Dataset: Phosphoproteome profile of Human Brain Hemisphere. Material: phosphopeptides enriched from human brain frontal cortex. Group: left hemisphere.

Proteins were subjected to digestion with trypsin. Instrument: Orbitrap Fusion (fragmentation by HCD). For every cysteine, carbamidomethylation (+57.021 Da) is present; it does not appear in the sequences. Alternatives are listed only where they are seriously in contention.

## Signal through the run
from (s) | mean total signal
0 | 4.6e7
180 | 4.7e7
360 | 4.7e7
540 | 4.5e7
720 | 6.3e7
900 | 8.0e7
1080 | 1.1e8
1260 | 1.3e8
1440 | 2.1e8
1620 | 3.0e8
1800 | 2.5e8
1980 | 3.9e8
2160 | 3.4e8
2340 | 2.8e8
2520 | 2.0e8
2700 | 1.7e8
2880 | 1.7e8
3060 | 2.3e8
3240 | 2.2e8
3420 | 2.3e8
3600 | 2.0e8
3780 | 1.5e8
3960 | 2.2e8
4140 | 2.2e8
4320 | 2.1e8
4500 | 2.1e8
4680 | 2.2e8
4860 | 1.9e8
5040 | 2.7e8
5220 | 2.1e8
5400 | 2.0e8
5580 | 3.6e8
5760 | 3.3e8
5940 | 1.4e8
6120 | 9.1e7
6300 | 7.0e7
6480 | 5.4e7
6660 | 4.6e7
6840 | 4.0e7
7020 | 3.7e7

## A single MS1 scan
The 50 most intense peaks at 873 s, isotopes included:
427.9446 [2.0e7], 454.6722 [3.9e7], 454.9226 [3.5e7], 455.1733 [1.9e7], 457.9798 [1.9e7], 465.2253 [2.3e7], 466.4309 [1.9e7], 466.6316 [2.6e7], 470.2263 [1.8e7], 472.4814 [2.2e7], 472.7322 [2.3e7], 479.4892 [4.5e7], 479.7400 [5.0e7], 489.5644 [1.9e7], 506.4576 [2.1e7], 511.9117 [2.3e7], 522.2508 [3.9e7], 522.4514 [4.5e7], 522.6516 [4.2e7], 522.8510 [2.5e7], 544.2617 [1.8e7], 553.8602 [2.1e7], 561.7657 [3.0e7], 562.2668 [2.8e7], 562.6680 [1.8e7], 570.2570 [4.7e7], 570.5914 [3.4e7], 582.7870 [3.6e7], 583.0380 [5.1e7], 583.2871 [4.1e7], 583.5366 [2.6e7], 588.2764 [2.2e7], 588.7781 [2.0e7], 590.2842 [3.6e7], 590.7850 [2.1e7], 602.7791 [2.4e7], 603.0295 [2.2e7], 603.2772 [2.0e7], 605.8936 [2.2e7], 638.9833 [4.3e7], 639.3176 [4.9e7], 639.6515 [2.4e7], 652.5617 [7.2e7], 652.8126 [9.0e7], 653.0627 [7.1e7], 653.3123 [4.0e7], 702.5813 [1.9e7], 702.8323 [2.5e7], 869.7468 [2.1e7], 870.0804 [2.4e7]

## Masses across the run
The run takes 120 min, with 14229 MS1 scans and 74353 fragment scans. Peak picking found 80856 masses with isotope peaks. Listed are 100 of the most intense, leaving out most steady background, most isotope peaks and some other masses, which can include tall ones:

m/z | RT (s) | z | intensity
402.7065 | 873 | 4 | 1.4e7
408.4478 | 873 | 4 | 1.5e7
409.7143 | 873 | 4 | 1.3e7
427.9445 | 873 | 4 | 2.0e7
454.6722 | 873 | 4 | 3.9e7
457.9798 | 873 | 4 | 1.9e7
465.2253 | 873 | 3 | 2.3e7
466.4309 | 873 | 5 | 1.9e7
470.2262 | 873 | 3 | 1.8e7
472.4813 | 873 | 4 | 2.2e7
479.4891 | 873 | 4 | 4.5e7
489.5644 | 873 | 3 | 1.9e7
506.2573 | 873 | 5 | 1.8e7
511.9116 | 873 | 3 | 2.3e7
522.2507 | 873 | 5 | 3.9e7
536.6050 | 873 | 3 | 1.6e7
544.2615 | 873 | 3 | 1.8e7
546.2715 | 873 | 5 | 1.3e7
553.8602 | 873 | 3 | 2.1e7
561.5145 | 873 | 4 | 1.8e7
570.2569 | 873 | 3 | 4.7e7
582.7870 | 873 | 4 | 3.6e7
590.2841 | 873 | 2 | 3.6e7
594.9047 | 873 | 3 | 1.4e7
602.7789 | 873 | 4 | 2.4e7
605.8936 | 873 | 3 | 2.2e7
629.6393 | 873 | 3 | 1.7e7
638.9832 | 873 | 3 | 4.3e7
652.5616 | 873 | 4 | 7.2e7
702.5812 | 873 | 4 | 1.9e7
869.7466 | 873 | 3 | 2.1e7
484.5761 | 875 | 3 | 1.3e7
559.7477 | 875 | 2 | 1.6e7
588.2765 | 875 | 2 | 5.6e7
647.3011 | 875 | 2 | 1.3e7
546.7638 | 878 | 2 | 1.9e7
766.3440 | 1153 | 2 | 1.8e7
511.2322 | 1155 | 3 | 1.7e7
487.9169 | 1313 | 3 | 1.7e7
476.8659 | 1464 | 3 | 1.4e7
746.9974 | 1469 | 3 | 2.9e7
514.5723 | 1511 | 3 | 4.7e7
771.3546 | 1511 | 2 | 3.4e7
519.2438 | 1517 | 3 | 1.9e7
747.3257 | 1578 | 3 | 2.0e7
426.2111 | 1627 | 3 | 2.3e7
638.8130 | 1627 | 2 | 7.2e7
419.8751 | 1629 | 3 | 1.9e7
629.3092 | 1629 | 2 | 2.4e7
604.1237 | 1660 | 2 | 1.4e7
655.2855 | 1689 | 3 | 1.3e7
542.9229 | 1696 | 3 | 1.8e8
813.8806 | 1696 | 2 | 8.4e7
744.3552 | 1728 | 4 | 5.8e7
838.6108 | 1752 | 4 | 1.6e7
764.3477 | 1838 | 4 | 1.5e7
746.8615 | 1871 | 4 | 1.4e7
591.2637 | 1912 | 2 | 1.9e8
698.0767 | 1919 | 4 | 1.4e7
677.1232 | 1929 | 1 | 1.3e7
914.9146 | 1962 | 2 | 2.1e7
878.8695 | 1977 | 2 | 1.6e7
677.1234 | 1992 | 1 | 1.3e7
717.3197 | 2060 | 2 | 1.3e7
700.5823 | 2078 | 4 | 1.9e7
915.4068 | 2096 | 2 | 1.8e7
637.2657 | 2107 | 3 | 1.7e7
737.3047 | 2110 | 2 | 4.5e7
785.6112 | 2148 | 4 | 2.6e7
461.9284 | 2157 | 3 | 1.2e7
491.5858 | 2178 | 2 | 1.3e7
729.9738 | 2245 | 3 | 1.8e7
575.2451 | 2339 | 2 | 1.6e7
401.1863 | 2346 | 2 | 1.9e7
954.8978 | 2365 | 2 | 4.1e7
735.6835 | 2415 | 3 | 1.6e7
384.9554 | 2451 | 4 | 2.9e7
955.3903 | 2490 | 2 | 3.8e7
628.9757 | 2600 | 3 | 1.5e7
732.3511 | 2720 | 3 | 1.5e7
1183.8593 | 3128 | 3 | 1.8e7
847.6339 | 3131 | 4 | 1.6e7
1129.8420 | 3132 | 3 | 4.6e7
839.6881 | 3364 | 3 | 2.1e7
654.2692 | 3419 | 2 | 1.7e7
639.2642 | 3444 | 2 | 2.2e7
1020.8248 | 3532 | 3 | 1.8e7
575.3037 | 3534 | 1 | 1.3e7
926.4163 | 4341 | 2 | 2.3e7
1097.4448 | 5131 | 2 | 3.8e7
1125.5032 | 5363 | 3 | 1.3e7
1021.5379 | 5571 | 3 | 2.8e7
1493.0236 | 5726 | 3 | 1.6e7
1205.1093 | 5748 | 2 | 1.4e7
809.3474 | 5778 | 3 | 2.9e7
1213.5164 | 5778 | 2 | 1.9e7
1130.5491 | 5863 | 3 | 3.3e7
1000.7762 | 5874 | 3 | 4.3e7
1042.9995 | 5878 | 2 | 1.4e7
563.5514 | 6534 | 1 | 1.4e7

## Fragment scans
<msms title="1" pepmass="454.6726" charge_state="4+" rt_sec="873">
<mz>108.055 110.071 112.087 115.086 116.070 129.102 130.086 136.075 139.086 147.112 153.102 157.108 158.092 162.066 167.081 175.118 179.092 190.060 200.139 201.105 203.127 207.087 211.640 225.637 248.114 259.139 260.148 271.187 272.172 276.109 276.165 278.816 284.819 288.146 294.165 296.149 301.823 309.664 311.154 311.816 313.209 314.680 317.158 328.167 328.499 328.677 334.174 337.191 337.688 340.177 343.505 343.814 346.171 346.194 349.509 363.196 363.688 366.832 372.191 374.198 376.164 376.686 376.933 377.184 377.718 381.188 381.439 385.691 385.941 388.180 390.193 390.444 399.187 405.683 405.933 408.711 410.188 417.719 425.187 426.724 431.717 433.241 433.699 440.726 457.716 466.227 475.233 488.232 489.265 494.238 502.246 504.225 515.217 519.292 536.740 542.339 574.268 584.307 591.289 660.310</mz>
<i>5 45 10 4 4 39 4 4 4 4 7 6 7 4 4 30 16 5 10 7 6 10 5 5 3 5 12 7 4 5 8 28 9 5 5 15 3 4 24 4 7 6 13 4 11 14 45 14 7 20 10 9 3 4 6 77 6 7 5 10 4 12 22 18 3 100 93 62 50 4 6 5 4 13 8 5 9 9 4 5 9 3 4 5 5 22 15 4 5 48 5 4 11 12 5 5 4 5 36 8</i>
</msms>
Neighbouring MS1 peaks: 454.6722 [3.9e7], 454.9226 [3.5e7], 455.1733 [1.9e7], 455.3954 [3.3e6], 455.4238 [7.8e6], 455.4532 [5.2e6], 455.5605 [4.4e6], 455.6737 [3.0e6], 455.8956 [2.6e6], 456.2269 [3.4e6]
Leading candidate: RRHS[+79.9663]HS[+79.9663]HS[+79.9663]PMSTR
Posterior probability: 0.98
From: Transformer-2 protein homolog beta (TRA2B, P62995)
Peak labels:
110.071 → immonium H
112.087 → immonium R-NH3
157.108 → b2++
158.092 → y1-NH3
175.118 → y1
225.637 → b3++
259.139 → y2-NH3
260.148 → b4-H3PO4++
276.165 → y2
296.149 → y5++
313.209 → b2
328.677 → b5-H3PO4++
346.171 → y3-NH3
363.196 → y3
399.187 → y7-H3PO4++
433.241 → b3-NH3
494.238 → y4
519.292 → b4-H3PO4
574.268 → y5-NH3
591.289 → y5
660.310 → y6-H3PO4

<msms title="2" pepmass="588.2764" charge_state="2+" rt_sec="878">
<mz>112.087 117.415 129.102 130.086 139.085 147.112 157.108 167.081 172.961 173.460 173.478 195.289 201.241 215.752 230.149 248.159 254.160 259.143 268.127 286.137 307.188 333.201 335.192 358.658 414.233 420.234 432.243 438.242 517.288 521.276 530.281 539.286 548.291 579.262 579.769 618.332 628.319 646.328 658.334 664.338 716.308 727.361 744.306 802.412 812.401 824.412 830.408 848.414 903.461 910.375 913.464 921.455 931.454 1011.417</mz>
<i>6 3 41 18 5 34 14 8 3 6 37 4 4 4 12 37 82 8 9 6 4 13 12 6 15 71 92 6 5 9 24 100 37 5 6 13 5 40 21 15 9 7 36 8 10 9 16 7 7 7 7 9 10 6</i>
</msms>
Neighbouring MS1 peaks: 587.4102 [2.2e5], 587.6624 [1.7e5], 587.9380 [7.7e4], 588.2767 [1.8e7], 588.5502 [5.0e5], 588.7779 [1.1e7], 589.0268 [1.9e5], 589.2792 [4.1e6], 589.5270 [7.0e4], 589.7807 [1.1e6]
Leading candidate: RPPS[+79.9663]PEPSTK
Posterior probability: 0.99
From: Spectrin beta chain, non-erythrocytic 1 (SPTBN1, Q01082)
Peak labels:
112.087 → immonium R-NH3
129.102 → y1-H2O
130.086 → y1-NH3
147.112 → y1
230.149 → y2-H2O
248.159 → y2
254.160 → b2
259.143 → b5-H3PO4++
268.127 → int. PST-H2O
286.137 → int. PST
333.201 → b3-H2O
335.192 → y3
414.233 → y4-H2O
420.234 → b4-H3PO4
432.243 → y4
517.288 → b5-H3PO4
539.286 → p-H3PO4++
646.328 → b6-H3PO4
658.334 → y6
716.308 → a6
727.361 → y7-H3PO4
744.306 → b6
824.412 → y8-H3PO4
830.408 → b8-H3PO4
910.375 → b8-H2O
921.455 → y9-H3PO4
931.454 → b9-H3PO4
1011.417 → b9-H2O

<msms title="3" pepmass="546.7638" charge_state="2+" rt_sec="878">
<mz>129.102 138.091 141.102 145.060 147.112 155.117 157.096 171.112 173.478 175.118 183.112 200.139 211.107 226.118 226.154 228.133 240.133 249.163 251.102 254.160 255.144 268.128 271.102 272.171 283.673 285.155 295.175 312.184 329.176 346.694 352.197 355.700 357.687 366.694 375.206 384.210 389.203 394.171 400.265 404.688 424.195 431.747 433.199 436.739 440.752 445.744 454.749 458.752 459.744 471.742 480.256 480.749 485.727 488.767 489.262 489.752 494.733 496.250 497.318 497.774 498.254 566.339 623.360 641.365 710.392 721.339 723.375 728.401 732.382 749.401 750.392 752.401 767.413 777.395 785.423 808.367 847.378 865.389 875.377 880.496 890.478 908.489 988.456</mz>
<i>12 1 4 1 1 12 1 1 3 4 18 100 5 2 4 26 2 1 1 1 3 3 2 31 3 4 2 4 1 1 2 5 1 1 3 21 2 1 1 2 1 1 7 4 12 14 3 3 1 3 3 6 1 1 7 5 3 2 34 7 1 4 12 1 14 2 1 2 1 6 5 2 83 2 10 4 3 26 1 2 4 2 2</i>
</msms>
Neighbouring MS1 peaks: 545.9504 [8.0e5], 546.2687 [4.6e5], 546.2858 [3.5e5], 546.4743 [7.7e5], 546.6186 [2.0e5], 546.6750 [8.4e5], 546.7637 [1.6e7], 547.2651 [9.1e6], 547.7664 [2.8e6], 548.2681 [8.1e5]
Leading candidate: LNGQS[+79.9663]PGLAR
Posterior probability: 0.85
From: Palmitoyltransferase ZDHHC8 (ZDHHC8, Q9ULC8)
Peak labels:
171.112 → int. GL
175.118 → y1
200.139 → a2
211.107 → b2-NH3
228.133 → b2
268.128 → b3-NH3
285.155 → b3
355.700 → y7-H3PO4++
384.210 → y8-H3PO4++
404.688 → y7++
424.195 → y8-H2O++
433.199 → y8++
497.774 → p-H3PO4++
710.392 → y7-H3PO4
767.413 → y8-H3PO4
808.367 → y7
865.389 → y8

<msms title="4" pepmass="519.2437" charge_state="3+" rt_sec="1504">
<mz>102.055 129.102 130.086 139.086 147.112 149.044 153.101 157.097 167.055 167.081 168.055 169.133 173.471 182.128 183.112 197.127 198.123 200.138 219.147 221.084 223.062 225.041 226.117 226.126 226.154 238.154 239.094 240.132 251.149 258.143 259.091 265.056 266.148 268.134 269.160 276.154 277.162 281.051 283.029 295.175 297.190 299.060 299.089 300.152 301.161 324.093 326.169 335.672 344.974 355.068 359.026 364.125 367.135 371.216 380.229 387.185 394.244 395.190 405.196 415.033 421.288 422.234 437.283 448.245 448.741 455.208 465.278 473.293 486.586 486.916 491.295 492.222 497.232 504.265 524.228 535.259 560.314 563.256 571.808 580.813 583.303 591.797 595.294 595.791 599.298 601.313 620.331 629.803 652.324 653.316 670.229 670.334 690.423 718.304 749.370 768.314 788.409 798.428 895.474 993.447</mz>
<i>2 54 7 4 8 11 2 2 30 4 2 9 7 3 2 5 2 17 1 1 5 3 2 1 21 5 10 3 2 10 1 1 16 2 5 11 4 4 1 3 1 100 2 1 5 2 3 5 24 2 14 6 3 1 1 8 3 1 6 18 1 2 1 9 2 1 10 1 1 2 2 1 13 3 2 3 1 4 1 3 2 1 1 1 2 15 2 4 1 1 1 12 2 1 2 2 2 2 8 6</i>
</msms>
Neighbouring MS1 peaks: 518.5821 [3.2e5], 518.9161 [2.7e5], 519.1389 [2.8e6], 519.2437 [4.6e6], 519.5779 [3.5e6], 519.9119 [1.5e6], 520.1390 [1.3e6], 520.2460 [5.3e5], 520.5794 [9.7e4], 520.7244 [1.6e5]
Leading candidate: AKS[+79.9663]PVPKS[+79.9663]PVEEK
Posterior probability: 0.99
From: Neurofilament medium polypeptide (NEFM, P07197)
Peak labels:
102.055 → immonium E
129.102 → y1-H2O
130.086 → y1-NH3
147.112 → y1
182.128 → b2-H2O
183.112 → b2-NH3
200.138 → b2
258.143 → y2-H2O
269.160 → b3-H3PO4
276.154 → y2
301.161 → y5++
326.169 → int. PVE
335.672 → y6-H3PO4++
364.125 → int. S[+79.9663]PV
367.135 → b3
387.185 → y3-H2O
405.196 → y3
448.245 → y8-H3PO4++
455.208 → int. PVEE
465.278 → b5-H3PO4
486.586 → p-H3PO4+++
492.222 → int. KS[+79.9663]PV
497.232 → y8++
504.265 → y4
535.259 → a5
563.256 → b5
583.303 → y5-H2O
591.797 → b11-H3PO4++
595.294 → y10++
595.791 → y10++ 13C
601.313 → y5
629.803 → y11-H3PO4++
670.334 → y6-H3PO4
690.423 → b7-H3PO4
768.314 → y6
788.409 → b7
798.428 → y7-H3PO4

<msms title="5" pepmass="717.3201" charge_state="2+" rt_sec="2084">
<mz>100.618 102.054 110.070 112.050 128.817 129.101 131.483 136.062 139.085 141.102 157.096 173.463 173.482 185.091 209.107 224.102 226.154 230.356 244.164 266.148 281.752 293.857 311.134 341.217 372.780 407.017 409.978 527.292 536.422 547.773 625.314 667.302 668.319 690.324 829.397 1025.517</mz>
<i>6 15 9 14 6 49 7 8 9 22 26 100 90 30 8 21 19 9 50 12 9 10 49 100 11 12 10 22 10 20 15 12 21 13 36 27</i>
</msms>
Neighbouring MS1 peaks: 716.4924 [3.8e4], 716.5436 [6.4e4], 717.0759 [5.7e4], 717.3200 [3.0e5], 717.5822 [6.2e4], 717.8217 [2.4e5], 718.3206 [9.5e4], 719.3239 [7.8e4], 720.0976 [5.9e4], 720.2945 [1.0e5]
Leading candidate: SPGS[+79.9663]PVGEGTGSPPK
Posterior probability: 0.85
From: Alpha-adducin (ADD1, P35611)
Peak labels:
102.054 → immonium E
129.101 → y1-H2O
157.096 → a2
185.091 → b2
224.102 → b3-H2O
226.154 → y2-H2O
244.164 → y2
311.134 → b4-H3PO4
341.217 → y3
547.773 → y12-H3PO4++
668.319 → p-H3PO4++
829.397 → y9
1025.517 → y11

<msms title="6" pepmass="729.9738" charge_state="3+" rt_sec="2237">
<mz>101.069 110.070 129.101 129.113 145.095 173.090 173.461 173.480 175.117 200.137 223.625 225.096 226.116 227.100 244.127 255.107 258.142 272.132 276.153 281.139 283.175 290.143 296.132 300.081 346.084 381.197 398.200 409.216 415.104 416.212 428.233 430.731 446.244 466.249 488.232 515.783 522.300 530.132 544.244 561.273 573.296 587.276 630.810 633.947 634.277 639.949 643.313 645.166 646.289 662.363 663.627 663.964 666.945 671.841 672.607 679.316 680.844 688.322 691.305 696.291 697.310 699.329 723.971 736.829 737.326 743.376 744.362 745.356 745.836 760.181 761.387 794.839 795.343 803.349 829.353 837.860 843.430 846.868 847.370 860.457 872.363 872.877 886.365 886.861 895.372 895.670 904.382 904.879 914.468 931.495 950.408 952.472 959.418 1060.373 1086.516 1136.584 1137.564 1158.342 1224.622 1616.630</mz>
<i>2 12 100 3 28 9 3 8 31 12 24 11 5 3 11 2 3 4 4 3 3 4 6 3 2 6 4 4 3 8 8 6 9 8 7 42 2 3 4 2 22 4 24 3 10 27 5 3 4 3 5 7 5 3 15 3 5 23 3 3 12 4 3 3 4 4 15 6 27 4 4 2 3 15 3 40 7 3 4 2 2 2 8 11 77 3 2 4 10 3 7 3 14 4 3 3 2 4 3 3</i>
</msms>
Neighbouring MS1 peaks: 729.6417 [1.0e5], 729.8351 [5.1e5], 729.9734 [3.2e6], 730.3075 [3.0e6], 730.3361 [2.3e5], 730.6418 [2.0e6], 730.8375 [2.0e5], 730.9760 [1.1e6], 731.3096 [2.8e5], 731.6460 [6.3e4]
Leading candidate: TAKDS[+79.9663]DDDDDVAVTVDRDR
Posterior probability: 0.99
From: Syntaxin-1A (STX1A, Q16623)
Peak labels:
129.113 → immonium R
145.095 → a2
173.090 → b2
175.117 → y1
200.137 → int. AK
223.625 → y3++
244.127 → int. KD
272.132 → y2-H2O
281.139 → y4++
283.175 → b3-H2O
290.143 → y2
346.084 → int. DDD
381.197 → y6++
398.200 → b4-H2O
416.212 → b4
428.233 → y3-H2O
430.731 → y7++
446.244 → y3
466.249 → y8++
515.783 → y9++
544.244 → y4-NH3
561.273 → y4
573.296 → y10++
630.810 → y11++
643.313 → y5-NH3
672.607 → y17+++
679.316 → y12-H2O++
688.322 → y12++
696.291 → y18+++
697.310 → p-H3PO4+++
723.971 → p-H2O+++
736.829 → y13-H2O++
737.326 → y13-NH3++
743.376 → y6-H2O
744.362 → y6-NH3
745.836 → y13++
761.387 → y6
794.839 → y14-NH3++
795.343 → y14-NH3++ 13C
803.349 → y14++
837.860 → y15-H3PO4++
843.430 → y7-NH3
860.457 → y7
895.372 → y16-H3PO4++
914.468 → y8-NH3
931.495 → y8
959.418 → y17-H3PO4++
1060.373 → b10-H3PO4
1158.342 → b10

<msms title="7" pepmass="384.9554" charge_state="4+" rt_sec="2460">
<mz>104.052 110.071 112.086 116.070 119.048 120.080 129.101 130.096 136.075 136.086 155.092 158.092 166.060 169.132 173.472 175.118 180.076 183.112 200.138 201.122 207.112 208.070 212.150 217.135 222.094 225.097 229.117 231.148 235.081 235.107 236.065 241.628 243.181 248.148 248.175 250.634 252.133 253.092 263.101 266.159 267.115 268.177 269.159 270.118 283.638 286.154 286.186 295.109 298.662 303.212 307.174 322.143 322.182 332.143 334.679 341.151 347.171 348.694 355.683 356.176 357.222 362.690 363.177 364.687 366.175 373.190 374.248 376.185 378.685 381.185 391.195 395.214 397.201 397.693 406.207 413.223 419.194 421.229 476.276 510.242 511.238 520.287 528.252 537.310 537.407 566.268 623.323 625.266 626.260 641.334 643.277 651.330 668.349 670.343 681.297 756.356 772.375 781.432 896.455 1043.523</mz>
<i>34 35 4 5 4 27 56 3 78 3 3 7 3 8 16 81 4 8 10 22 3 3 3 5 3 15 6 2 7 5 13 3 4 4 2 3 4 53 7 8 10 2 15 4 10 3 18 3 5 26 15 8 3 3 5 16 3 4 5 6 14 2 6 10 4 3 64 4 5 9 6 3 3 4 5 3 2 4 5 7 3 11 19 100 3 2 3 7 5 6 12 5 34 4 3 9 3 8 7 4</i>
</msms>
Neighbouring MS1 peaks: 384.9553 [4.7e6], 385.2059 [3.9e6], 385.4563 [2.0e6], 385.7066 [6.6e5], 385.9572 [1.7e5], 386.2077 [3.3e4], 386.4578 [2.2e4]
Leading candidate: LDHKFDLMYAKR
Posterior probability: 0.99
From: Tubulin alpha-1B chain (TUBA1B, P68363) (or a close relative)
Peak labels:
104.052 → immonium M
110.071 → immonium H
112.086 → immonium R-NH3
120.080 → immonium F
136.075 → immonium Y
158.092 → y1-NH3
175.118 → y1
200.138 → int. AK
201.122 → a2
207.112 → int. YA-CO
225.097 → int. DH-CO
229.117 → b2
235.107 → int. YA
253.092 → int. DH
263.101 → int. FD
266.159 → int. HK
267.115 → int. MY-CO
269.159 → y4++
286.186 → y2-NH3
295.109 → int. MY
303.212 → y2
334.679 → y5++
357.222 → y3-NH3
366.175 → b3
374.248 → y3
376.185 → int. FDL
378.685 → b6++
381.185 → int. DHK
391.195 → int. KFD
520.287 → y4-NH3
528.252 → int. DHKF
537.310 → y4
623.323 → b5-H2O
641.334 → b5
651.330 → y5-NH3
668.349 → y5
756.356 → b6
781.432 → y6
896.455 → y7
1043.523 → y8

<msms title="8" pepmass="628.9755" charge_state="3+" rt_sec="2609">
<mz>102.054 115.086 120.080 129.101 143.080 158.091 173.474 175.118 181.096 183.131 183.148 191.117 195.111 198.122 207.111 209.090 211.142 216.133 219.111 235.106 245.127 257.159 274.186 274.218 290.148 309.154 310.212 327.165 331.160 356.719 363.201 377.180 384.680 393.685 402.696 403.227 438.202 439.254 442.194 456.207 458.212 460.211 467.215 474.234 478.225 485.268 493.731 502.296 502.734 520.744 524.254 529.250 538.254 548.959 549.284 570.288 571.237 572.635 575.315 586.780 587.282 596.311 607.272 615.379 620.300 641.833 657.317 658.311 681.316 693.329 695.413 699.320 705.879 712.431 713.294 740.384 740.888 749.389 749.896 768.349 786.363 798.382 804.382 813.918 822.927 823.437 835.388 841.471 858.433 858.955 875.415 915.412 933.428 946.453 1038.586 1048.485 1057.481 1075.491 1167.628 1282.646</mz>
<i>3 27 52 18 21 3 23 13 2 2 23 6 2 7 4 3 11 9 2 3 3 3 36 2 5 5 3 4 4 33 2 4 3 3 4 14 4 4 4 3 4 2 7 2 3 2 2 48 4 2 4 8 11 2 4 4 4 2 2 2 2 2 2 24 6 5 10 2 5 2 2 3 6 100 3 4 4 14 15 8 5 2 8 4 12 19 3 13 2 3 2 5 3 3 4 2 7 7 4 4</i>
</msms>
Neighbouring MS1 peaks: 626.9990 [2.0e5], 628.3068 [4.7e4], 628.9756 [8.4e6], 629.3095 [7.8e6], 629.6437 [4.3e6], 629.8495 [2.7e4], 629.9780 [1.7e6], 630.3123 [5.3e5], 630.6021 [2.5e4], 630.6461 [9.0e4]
Leading candidate: AAFSKDES[+79.9663]KEPIVEVR
Posterior probability: 0.99
From: Neural cell adhesion molecule 1 (NCAM1, P13591)
Peak labels:
102.054 → immonium E
115.086 → a2
120.080 → immonium F
143.080 → b2
158.091 → y1-NH3
175.118 → y1
183.148 → int. PI-CO
191.117 → int. AF-CO
198.122 → int. SK-H2O
207.111 → int. FS-CO
211.142 → int. PI
216.133 → int. SK
219.111 → int. AF
235.106 → int. FS
257.159 → y2-NH3
274.186 → y2
290.148 → b3
310.212 → int. PIV
331.160 → int. SKD
356.719 → y6++
363.201 → int. FSK
377.180 → b4
403.227 → y3
439.254 → int. EPIV
478.225 → int. FSKD
485.268 → y4-NH3
502.296 → y4
538.254 → b10-H3PO4++
586.780 → b11-H3PO4++
587.282 → b11-H3PO4++ 13C
596.311 → p-H3PO4+++
615.379 → y5
620.300 → b6
641.833 → y11-H3PO4++
705.879 → y12-H3PO4++
712.431 → y6
749.389 → y13-H3PO4++
749.896 → y13-H3PO4++ 13C
798.382 → y13++
822.927 → y14-H3PO4++
841.471 → y7
946.453 → b9-H3PO4
1038.586 → y9-H3PO4
1075.491 → b10-H3PO4
1167.628 → y10-H3PO4
1282.646 → y11-H3PO4

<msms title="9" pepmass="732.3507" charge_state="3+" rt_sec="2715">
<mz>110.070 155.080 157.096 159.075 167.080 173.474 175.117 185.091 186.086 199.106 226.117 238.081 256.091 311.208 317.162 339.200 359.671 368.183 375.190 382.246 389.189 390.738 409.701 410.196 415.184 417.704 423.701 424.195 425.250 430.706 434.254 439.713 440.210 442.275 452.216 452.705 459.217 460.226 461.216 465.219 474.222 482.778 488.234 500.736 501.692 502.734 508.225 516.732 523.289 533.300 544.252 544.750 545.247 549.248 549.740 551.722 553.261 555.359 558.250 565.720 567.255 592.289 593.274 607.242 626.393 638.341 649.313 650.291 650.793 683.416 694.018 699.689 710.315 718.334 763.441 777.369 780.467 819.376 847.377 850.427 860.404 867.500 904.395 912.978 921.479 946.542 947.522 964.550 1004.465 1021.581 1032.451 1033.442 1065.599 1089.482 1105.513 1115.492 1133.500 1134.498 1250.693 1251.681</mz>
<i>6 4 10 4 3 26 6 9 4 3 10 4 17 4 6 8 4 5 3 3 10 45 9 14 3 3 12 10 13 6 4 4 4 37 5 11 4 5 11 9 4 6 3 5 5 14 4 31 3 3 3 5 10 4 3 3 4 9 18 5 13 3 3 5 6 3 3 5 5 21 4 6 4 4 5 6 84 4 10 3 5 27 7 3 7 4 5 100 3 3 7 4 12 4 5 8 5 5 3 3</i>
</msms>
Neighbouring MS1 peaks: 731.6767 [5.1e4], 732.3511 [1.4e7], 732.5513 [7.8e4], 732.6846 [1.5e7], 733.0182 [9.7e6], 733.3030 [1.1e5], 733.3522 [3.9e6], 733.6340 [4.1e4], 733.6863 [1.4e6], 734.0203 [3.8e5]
Leading candidate: DAS[+79.9663]PGRGSHGQTPSPGALPLGR
Posterior probability: 0.98
From: Synapsin-1 (SYN1, P17600)
Peak labels:
110.070 → immonium H
155.080 → int. PG
157.096 → int. PS-CO
159.075 → a2
167.080 → int. PS-H2O
175.117 → y1
185.091 → int. PS
186.086 → int. GQ
199.106 → int. TP
226.117 → int. PGA
256.091 → b3-H3PO4
339.200 → int. PGAL
390.738 → y8++
424.195 → b9-H3PO4++
425.250 → y4-NH3
434.254 → y9++
442.275 → y4
452.705 → b10-H3PO4++
482.778 → y10++
501.692 → b10++
516.732 → b11-H3PO4++
533.300 → y11++
555.359 → y5
565.720 → b11++
567.255 → b12-H3PO4++
592.289 → int. PGRGSH
607.242 → b12-H2O++
626.393 → y6
683.416 → y7
699.689 → p-H3PO4+++
710.315 → b8-H3PO4
763.441 → y8-NH3
780.467 → y8
847.377 → b9-H3PO4
867.500 → y9
904.395 → b10-H3PO4
912.978 → y19-NH3++
921.479 → y19++
946.542 → y10-H2O
947.522 → y10-NH3
964.550 → y10
1032.451 → b11-H3PO4
1065.599 → y11
1133.500 → b12-H3PO4
1134.498 → b12-H3PO4 13C
1250.693 → y13

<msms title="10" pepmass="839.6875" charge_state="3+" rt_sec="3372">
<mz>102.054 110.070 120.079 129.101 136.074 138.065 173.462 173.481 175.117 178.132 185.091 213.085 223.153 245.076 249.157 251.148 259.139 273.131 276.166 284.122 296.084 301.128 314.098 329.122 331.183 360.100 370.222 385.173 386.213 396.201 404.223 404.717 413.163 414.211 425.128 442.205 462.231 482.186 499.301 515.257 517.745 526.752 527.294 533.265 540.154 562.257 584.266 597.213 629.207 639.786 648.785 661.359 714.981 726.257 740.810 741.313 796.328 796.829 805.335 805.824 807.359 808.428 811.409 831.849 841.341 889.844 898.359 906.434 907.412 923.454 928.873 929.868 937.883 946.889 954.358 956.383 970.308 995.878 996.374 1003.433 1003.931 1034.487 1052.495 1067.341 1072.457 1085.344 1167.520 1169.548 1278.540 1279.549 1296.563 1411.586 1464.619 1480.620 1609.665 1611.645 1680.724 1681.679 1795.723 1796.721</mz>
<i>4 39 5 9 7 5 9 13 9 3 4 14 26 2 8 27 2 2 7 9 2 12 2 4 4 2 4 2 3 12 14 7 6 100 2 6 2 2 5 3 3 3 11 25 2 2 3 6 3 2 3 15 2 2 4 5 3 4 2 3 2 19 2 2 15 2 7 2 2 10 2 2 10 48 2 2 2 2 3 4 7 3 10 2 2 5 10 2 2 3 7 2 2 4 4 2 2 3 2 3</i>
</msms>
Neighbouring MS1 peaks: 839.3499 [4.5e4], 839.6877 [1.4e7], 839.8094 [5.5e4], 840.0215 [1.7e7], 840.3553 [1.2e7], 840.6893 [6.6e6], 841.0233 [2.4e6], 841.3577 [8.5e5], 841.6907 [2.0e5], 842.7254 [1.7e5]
Leading candidate: IYHLPDAES[+79.9663]DEDEDFKEQTR
Posterior probability: 0.98
From: Septin-2 (SEPTIN2, Q15019)
Peak labels:
102.054 → immonium E
110.070 → immonium H
120.079 → immonium F
136.074 → immonium Y
175.117 → y1
185.091 → int. PD-CO
213.085 → int. PD
223.153 → int. HL-CO
245.076 → int. DE
249.157 → a2
251.148 → int. HL
273.131 → int. YH-CO
276.166 → y2
284.122 → int. PDA
301.128 → int. YH
331.183 → y5++
360.100 → int. DED
386.213 → a3
396.201 → b3-H2O
404.223 → y3
404.717 → y6++
413.163 → int. PDAE
414.211 → b3
462.231 → y7++
499.301 → a4
515.257 → y4-H2O
517.745 → y8-H2O++
526.752 → y8++
527.294 → b4
533.265 → y4
562.257 → b10-H3PO4++
584.266 → y9++
639.786 → y10-H2O++
648.785 → y10++
661.359 → y5
740.810 → y12-H3PO4++
741.313 → y12-H3PO4++ 13C
805.335 → y13-H3PO4++
808.428 → y6
889.844 → y14++
898.359 → y15-H3PO4++
906.434 → y7-NH3
923.454 → y7
946.889 → y16-H3PO4++
995.878 → y16++
996.374 → y16++ 13C
1003.433 → y17-H3PO4++
1003.931 → y17-H3PO4++ 13C
1034.487 → y8-H2O
1052.495 → y8
1072.457 → b18-H3PO4++
1167.520 → y9
1296.563 → y10
1411.586 → y11
1480.620 → y12-H3PO4
1609.665 → y13-H3PO4
1611.645 → b14-H3PO4
1795.723 → y15-H3PO4
1796.721 → y15-H3PO4 13C

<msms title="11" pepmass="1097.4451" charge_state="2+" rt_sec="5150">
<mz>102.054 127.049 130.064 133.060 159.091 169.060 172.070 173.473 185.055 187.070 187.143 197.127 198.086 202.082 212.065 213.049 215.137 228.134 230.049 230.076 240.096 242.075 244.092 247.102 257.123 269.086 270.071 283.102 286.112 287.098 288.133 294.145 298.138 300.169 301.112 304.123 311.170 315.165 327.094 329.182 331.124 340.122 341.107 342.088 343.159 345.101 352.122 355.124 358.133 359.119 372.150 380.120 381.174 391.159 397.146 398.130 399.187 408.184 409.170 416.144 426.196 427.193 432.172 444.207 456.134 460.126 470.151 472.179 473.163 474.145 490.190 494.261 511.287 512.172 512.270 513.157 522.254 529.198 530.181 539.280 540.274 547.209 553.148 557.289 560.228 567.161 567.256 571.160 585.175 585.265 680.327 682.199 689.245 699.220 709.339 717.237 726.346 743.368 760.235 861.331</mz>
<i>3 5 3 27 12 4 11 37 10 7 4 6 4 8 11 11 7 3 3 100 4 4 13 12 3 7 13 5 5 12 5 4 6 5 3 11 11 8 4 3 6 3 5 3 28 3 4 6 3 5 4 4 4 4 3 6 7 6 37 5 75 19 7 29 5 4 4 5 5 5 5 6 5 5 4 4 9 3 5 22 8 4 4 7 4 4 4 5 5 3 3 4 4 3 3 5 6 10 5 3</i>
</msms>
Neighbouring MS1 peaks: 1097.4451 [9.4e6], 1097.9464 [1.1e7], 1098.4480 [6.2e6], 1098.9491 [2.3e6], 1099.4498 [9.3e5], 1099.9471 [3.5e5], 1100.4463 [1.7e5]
Leading candidate: DNLTLWTSDQQDDDGGEGNN
Posterior probability: 0.99
From: 14-3-3 protein gamma (YWHAG, P61981)
Peak labels:
102.054 → immonium E
133.060 → y1
159.091 → immonium W
169.060 → int. GE-H2O
172.070 → int. GN
187.070 → int. GE
187.143 → int. LT-CO
197.127 → int. LT-H2O
202.082 → a2
212.065 → b2-H2O
213.049 → b2-NH3
215.137 → int. LT
228.134 → int. NL
230.076 → b2
244.092 → int. DQ
247.102 → y2
257.123 → int. QQ
283.102 → int. EGN-H2O
286.112 → y3-H2O
287.098 → y3-NH3
288.133 → int. WT
300.169 → int. LW
301.112 → int. EGN
304.123 → y3
311.170 → int. NLT-H2O
315.165 → a3
329.182 → int. NLT
331.124 → int. SDQ
343.159 → b3
345.101 → int. DDGG
358.133 → int. GEGN
359.119 → int. QDD
372.150 → int. DQQ
426.196 → b4-H2O
432.172 → int. TSDQ
444.207 → b4
472.179 → y5-H2O
473.163 → y5-NH3
474.145 → int. QDDD
490.190 → y5
529.198 → y6-H2O
530.181 → y6-NH3
539.280 → b5-H2O
547.209 → y6
557.289 → b5
726.346 → b6-NH3
743.368 → b6
760.235 → y8-NH3

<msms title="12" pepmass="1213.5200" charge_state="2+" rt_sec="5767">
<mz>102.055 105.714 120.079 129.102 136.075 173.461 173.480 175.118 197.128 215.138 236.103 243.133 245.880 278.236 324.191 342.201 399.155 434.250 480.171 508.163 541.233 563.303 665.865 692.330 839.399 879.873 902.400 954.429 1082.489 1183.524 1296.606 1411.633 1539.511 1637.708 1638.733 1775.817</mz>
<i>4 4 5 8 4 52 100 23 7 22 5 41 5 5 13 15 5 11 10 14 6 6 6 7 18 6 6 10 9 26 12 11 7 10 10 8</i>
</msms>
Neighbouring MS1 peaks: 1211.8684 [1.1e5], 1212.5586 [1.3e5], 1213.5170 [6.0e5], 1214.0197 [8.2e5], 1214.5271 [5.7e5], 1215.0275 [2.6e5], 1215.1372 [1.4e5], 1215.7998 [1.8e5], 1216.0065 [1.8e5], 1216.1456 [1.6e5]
Leading candidate: ELVLS[+79.9663]S[+79.9663]PEDLTQDFEEMKR
Posterior probability: 0.99
From: Microtubule-associated protein 1A (MAP1A, P78559)
Peak labels:
102.055 → a1
120.079 → immonium F
175.118 → y1
215.138 → a2
243.133 → b2
324.191 → b3-H2O
342.201 → b3
434.250 → y3
563.303 → y4
692.330 → y5
839.399 → y6
954.429 → y7
1082.489 → y8
1183.524 → y9
1296.606 → y10
1411.633 → y11
1637.708 → y13

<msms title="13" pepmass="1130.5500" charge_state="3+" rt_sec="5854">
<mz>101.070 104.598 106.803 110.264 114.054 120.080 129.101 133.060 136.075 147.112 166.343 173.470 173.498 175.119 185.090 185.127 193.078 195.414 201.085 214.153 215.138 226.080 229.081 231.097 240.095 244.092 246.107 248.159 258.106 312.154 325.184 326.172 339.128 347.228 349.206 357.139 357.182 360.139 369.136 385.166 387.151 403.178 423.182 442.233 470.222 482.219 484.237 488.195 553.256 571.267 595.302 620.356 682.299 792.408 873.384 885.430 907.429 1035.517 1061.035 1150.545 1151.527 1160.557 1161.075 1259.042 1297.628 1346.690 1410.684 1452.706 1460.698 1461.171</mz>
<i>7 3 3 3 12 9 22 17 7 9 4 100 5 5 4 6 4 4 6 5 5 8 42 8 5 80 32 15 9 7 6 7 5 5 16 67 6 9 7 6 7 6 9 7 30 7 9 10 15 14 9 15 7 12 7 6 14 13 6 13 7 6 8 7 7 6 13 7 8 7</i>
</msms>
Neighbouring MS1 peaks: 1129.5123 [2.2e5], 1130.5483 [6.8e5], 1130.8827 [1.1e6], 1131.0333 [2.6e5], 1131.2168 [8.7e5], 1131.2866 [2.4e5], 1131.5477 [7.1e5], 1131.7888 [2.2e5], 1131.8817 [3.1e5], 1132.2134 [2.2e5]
Leading candidate: [+42.0106]-ADQLTEEQIAEFKEAFSLFDKDGDGTITTK
Posterior probability: 0.99
From: Calmodulin-1 (CALM1, P0DP23)
Peak labels:
101.070 → immonium Q
114.054 → b1
120.080 → immonium F
129.101 → y1-H2O
147.112 → y1
201.085 → a2
229.081 → b2
248.159 → y2
339.128 → b3-H2O
349.206 → y3
357.139 → b3
360.139 → int. TEE
369.136 → int. EEQ-H2O
387.151 → int. EEQ
470.222 → b4
488.195 → int. TEEQ
553.256 → b5-H2O
571.267 → b5
620.356 → y6
682.299 → b6-H2O
792.408 → y8
907.429 → y9
1035.517 → y10
1150.545 → y11
1160.557 → y21++
1297.628 → y12
1410.684 → y13
1460.698 → y26++

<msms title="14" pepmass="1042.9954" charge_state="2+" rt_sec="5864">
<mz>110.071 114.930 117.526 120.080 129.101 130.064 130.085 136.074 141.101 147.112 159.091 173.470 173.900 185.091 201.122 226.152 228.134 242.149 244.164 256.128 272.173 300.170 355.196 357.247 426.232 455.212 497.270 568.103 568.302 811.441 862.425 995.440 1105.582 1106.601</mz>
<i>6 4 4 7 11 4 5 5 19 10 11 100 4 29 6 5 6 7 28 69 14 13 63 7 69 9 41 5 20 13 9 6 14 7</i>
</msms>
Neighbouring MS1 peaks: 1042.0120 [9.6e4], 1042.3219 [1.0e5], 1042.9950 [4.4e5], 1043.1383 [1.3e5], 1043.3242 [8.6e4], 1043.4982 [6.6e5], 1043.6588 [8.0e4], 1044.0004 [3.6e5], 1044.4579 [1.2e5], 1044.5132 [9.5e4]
Leading candidate: [+42.0106]-AAAVAAAGAGEPQS[+79.9663]PDELLPK
Posterior probability: 0.99
From: Mitochondrial import receptor subunit TOM22 homolog (TOMM22, Q9NS69)
Peak labels:
129.101 → y1-H2O
130.085 → y1-NH3
147.112 → y1
185.091 → b2
226.152 → y2-H2O
228.134 → a3
242.149 → int. AAV
244.164 → y2
256.128 → b3
355.196 → b4
357.247 → y3
426.232 → b5
455.212 → int. PDEL
497.270 → b6
568.302 → b7
1105.582 → y10-H3PO4

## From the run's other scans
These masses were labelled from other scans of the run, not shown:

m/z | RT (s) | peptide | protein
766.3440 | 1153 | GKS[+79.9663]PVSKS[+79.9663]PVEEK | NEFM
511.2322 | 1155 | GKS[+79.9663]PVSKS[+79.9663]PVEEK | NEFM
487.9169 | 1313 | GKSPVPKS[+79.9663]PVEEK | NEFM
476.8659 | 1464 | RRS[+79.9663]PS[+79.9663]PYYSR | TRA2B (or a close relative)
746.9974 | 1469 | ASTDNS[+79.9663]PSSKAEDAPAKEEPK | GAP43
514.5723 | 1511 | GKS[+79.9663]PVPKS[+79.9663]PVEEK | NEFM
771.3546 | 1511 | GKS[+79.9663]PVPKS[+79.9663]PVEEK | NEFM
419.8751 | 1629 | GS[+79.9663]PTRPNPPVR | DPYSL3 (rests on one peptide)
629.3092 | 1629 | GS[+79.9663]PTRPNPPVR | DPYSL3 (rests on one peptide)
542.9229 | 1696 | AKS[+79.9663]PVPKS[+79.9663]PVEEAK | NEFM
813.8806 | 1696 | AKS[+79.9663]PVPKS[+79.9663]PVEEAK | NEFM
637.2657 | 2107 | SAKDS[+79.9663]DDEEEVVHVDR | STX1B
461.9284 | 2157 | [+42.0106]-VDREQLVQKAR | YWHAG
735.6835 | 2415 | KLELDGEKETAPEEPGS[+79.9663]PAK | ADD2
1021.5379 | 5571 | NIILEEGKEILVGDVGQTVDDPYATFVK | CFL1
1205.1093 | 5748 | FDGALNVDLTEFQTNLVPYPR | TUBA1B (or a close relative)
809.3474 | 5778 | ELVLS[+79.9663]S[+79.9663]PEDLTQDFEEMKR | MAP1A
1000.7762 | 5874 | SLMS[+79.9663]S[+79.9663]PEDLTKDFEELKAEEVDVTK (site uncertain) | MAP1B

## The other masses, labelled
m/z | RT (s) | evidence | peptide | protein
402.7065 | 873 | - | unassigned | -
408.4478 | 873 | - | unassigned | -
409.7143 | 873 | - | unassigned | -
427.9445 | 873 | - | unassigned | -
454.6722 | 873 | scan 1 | RRHS[+79.9663]HS[+79.9663]HS[+79.9663]PMSTR | TRA2B
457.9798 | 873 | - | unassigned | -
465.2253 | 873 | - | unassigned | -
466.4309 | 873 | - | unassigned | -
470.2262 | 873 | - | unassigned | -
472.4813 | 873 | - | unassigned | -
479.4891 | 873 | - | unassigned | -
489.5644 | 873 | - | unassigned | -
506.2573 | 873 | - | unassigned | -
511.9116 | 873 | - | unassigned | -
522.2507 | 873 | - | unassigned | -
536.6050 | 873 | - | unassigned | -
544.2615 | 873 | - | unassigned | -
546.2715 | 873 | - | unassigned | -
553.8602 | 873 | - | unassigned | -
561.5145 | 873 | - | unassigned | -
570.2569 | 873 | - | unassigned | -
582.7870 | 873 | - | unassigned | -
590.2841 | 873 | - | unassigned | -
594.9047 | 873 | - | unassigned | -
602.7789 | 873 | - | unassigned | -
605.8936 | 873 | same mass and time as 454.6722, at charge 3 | RRHS[+79.9663]HS[+79.9663]HS[+79.9663]PMSTR | TRA2B
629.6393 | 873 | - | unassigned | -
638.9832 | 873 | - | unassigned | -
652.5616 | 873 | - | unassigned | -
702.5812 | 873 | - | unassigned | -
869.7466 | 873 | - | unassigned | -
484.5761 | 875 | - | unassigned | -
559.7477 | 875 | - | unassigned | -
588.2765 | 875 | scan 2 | RPPS[+79.9663]PEPSTK | SPTBN1
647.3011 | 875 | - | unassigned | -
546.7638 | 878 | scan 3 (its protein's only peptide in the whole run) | LNGQS[+79.9663]PGLAR | ZDHHC8 (rests on one peptide)
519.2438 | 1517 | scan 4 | AKS[+79.9663]PVPKS[+79.9663]PVEEK | NEFM
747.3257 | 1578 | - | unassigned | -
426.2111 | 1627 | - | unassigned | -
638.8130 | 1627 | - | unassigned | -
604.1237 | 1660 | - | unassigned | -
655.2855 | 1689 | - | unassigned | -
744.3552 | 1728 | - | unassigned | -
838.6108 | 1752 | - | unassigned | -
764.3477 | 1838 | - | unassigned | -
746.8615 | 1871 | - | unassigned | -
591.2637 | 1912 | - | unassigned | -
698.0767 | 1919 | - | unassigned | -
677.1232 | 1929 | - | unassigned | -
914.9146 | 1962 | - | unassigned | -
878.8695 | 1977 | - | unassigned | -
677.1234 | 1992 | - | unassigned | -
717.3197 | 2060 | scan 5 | SPGS[+79.9663]PVGEGTGSPPK | ADD1
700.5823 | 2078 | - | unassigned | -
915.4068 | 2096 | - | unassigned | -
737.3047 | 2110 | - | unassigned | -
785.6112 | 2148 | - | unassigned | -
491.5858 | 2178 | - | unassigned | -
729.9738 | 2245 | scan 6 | TAKDS[+79.9663]DDDDDVAVTVDRDR | STX1A
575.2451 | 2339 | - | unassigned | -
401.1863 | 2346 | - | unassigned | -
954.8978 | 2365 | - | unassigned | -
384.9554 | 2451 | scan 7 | LDHKFDLMYAKR | TUBA1B (or a close relative)
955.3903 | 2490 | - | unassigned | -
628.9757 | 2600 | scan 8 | AAFSKDES[+79.9663]KEPIVEVR | NCAM1
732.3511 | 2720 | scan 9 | DAS[+79.9663]PGRGSHGQTPSPGALPLGR | SYN1
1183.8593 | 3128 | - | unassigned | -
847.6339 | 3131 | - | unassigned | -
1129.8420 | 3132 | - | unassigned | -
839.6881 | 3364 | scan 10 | IYHLPDAES[+79.9663]DEDEDFKEQTR | SEPTIN2
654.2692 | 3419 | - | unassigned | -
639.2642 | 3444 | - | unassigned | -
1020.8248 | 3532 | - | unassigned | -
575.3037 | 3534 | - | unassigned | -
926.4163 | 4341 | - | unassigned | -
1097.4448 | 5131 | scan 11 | DNLTLWTSDQQDDDGGEGNN | YWHAG
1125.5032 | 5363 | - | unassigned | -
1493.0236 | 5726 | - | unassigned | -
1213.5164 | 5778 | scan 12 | ELVLS[+79.9663]S[+79.9663]PEDLTQDFEEMKR | MAP1A
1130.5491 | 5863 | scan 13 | [+42.0106]-ADQLTEEQIAEFKEAFSLFDKDGDGTITTK | CALM1
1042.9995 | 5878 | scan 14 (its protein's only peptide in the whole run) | [+42.0106]-AAAVAAAGAGEPQS[+79.9663]PDELLPK | TOMM22 (rests on one peptide)
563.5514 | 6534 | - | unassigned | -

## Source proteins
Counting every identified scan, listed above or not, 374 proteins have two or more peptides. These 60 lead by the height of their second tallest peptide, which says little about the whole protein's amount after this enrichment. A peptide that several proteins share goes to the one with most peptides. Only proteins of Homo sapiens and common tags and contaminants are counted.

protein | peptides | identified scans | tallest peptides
Neurofilament medium polypeptide (NEFM, P07197) | 22 | 54 | 1.8e8 4.7e7 1.9e7
Microtubule-associated protein 1B (MAP1B, P46821) | 39 | 75 | 4.3e7 1.9e7 8.2e6
Tubulin alpha-1B chain (TUBA1B, P68363) (or a close relative) | 40 | 136 | 2.9e7 1.4e7 1.0e7
Transformer-2 protein homolog beta (TRA2B, P62995) | 4 | 9 | 3.9e7 1.4e7 1.1e5
Spectrin beta chain, non-erythrocytic 1 (SPTBN1, Q01082) | 20 | 46 | 5.6e7 1.2e7 8.5e5
14-3-3 protein gamma (YWHAG, P61981) | 10 | 18 | 3.8e7 1.2e7 4.7e6
Creatine kinase B-type (CKB, P12277) | 11 | 17 | 1.7e7 8.9e6 1.2e6
Actin, cytoplasmic 2 (ACTG1, P63261) | 30 | 60 | 8.7e6 8.6e6 7.4e6
Myc box-dependent-interacting protein 1 (BIN1, O00499) | 5 | 20 | 7.8e6 7.6e6 4.9e5
Serine/arginine repetitive matrix protein 1 (SRRM1, Q8IYB3) | 17 | 26 | 7.8e6 7.4e6 4.6e6
Dihydropyrimidinase-related protein 2 (DPYSL2, Q16555) | 31 | 55 | 2.5e7 6.6e6 5.2e6
Microtubule-associated protein 1A (MAP1A, P78559) | 19 | 36 | 2.9e7 6.4e6 4.2e6
Stathmin (STMN1, P16949) | 7 | 12 | 9.6e6 5.5e6 3.3e6
Syntaxin-1B (STX1B, P61266) | 12 | 31 | 1.7e7 4.5e6 1.1e6
Tubulin beta chain (TUBB, P07437) | 8 | 13 | 6.1e6 4.3e6 3.4e6
cAMP-dependent protein kinase type II-beta regulatory subunit (PRKAR2B, P31323) | 2 | 14 | 4.4e6 4.2e6
Spectrin alpha chain, non-erythrocytic 1 (SPTAN1, Q13813) | 23 | 27 | 4.9e6 4.1e6 2.0e6
Gamma-enolase (ENO2, P09104) | 7 | 10 | 6.4e6 4.1e6 1.1e6
Cofilin-1 (CFL1, P23528) | 4 | 8 | 2.8e7 4.0e6 7.2e5
Heat shock cognate 71 kDa protein (HSPA8, P11142) | 9 | 11 | 8.7e6 3.9e6 3.1e6
Myelin basic protein (MBP, P02686) | 7 | 9 | 8.8e6 3.6e6 5.5e5
V-type proton ATPase catalytic subunit A (ATP6V1A, P38606) | 11 | 13 | 4.9e6 3.5e6 2.3e6
Neurofilament heavy polypeptide (NEFH, P12036) | 4 | 4 | 1.2e7 3.0e6 0
ATP synthase F(1) complex subunit beta, mitochondrial (ATP5F1B, P06576) | 19 | 30 | 8.6e6 2.9e6 1.4e6
Glyceraldehyde-3-phosphate dehydrogenase (GAPDH, P04406) | 16 | 29 | 4.7e6 2.9e6 2.3e6
Cell cycle exit and neuronal differentiation protein 1 (CEND1, Q8N111) | 4 | 8 | 3.1e6 2.7e6 1.0e6
14-3-3 protein epsilon (YWHAE, P62258) | 3 | 4 | 7.2e6 2.7e6 2.7e5
Syntaxin-binding protein 1 (STXBP1, P61764) | 23 | 28 | 5.2e6 2.6e6 1.7e6
Tubulin beta-4A chain (TUBB4A, P04350) | 33 | 54 | 2.9e6 2.5e6 2.1e6
Synapsin-1 (SYN1, P17600) | 15 | 29 | 1.5e7 2.5e6 1.3e6
Dynamin-3 (DNM3, Q9UQ16) | 2 | 9 | 7.2e6 2.5e6
Sodium/potassium-transporting ATPase subunit alpha-3 (ATP1A3, P13637) | 19 | 33 | 4.5e6 2.4e6 1.8e6
Neurofilament light polypeptide (NEFL, P07196) | 12 | 20 | 2.7e6 2.4e6 2.2e6
Tubulin beta-2A chain (TUBB2A, Q13885) | 8 | 16 | 3.1e6 2.3e6 1.1e6
Histone H4 (H4C1, P62805) | 7 | 12 | 4.7e6 2.3e6 2.2e6
Synaptic vesicle glycoprotein 2A (SV2A, Q7L0J3) | 5 | 10 | 3.1e6 2.1e6 1.6e6
Creatine kinase U-type, mitochondrial (CKMT1A, P12532) | 5 | 6 | 3.7e6 2.1e6 3.3e5
Guanine nucleotide-binding protein G(I)/G(S)/G(T) subunit beta-1 (GNB1, P62873) | 9 | 12 | 2.8e6 2.0e6 9.2e5
Ankyrin-2 (ANK2, Q01484) | 23 | 41 | 2.8e6 1.9e6 1.4e6
Fructose-bisphosphate aldolase C (ALDOC, P09972) | 14 | 19 | 2.5e6 1.9e6 9.0e5
Dematin (DMTN, Q08495) | 6 | 13 | 2.7e6 1.9e6 3.7e5
Alpha-adducin (ADD1, P35611) | 12 | 29 | 1.3e7 1.8e6 7.0e5
Clathrin heavy chain 1 (CLTC, Q00610) | 20 | 22 | 4.0e6 1.7e6 1.2e6
14-3-3 protein zeta/delta (YWHAZ, P63104) | 9 | 11 | 3.2e6 1.7e6 1.3e6
Synapsin-2 (SYN2, Q92777) | 6 | 10 | 1.7e6 1.7e6 4.3e5
Hepatic and glial cell adhesion molecule (HEPACAM, Q14CZ8) | 3 | 10 | 6.2e6 1.7e6 0
Microtubule-associated protein 2 (MAP2, P11137) | 14 | 19 | 2.9e6 1.6e6 1.4e6
Alpha-internexin (INA, Q16352) | 5 | 9 | 4.0e6 1.4e6 6.2e5
Tripartite motif-containing protein 2 (TRIM2, Q9C040) | 3 | 5 | 3.8e6 1.4e6 1.2e6
Glial fibrillary acidic protein (GFAP, P14136) | 13 | 19 | 3.3e6 1.3e6 1.1e6
Neuromodulin (GAP43, P17677) | 7 | 18 | 2.9e7 1.3e6 5.5e5
L-lactate dehydrogenase B chain (LDHB, P07195) | 7 | 9 | 3.2e6 1.3e6 4.8e5
Tubulin beta-3 chain (TUBB3, Q13509) | 6 | 8 | 3.2e6 1.3e6 3.1e5
Myristoylated alanine-rich C-kinase substrate (MARCKS, P29966) | 3 | 3 | 3.6e6 1.3e6 0
Beta-adducin (ADD2, P35612) | 12 | 22 | 1.6e7 1.2e6 2.9e5
Brain acid soluble protein 1 (BASP1, P80723) | 7 | 15 | 1.3e6 1.2e6 6.4e5
Dynamin-1 (DNM1, Q05193) | 9 | 10 | 1.3e7 1.2e6 4.2e5
Plectin (PLEC, Q15149) | 8 | 10 | 1.2e6 1.2e6 7.3e5
Malate dehydrogenase, cytoplasmic (MDH1, P40925) | 5 | 10 | 1.0e7 1.2e6 4.5e5
A-kinase anchor protein 12 (AKAP12, Q02952) | 4 | 9 | 3.8e6 1.2e6 9.0e5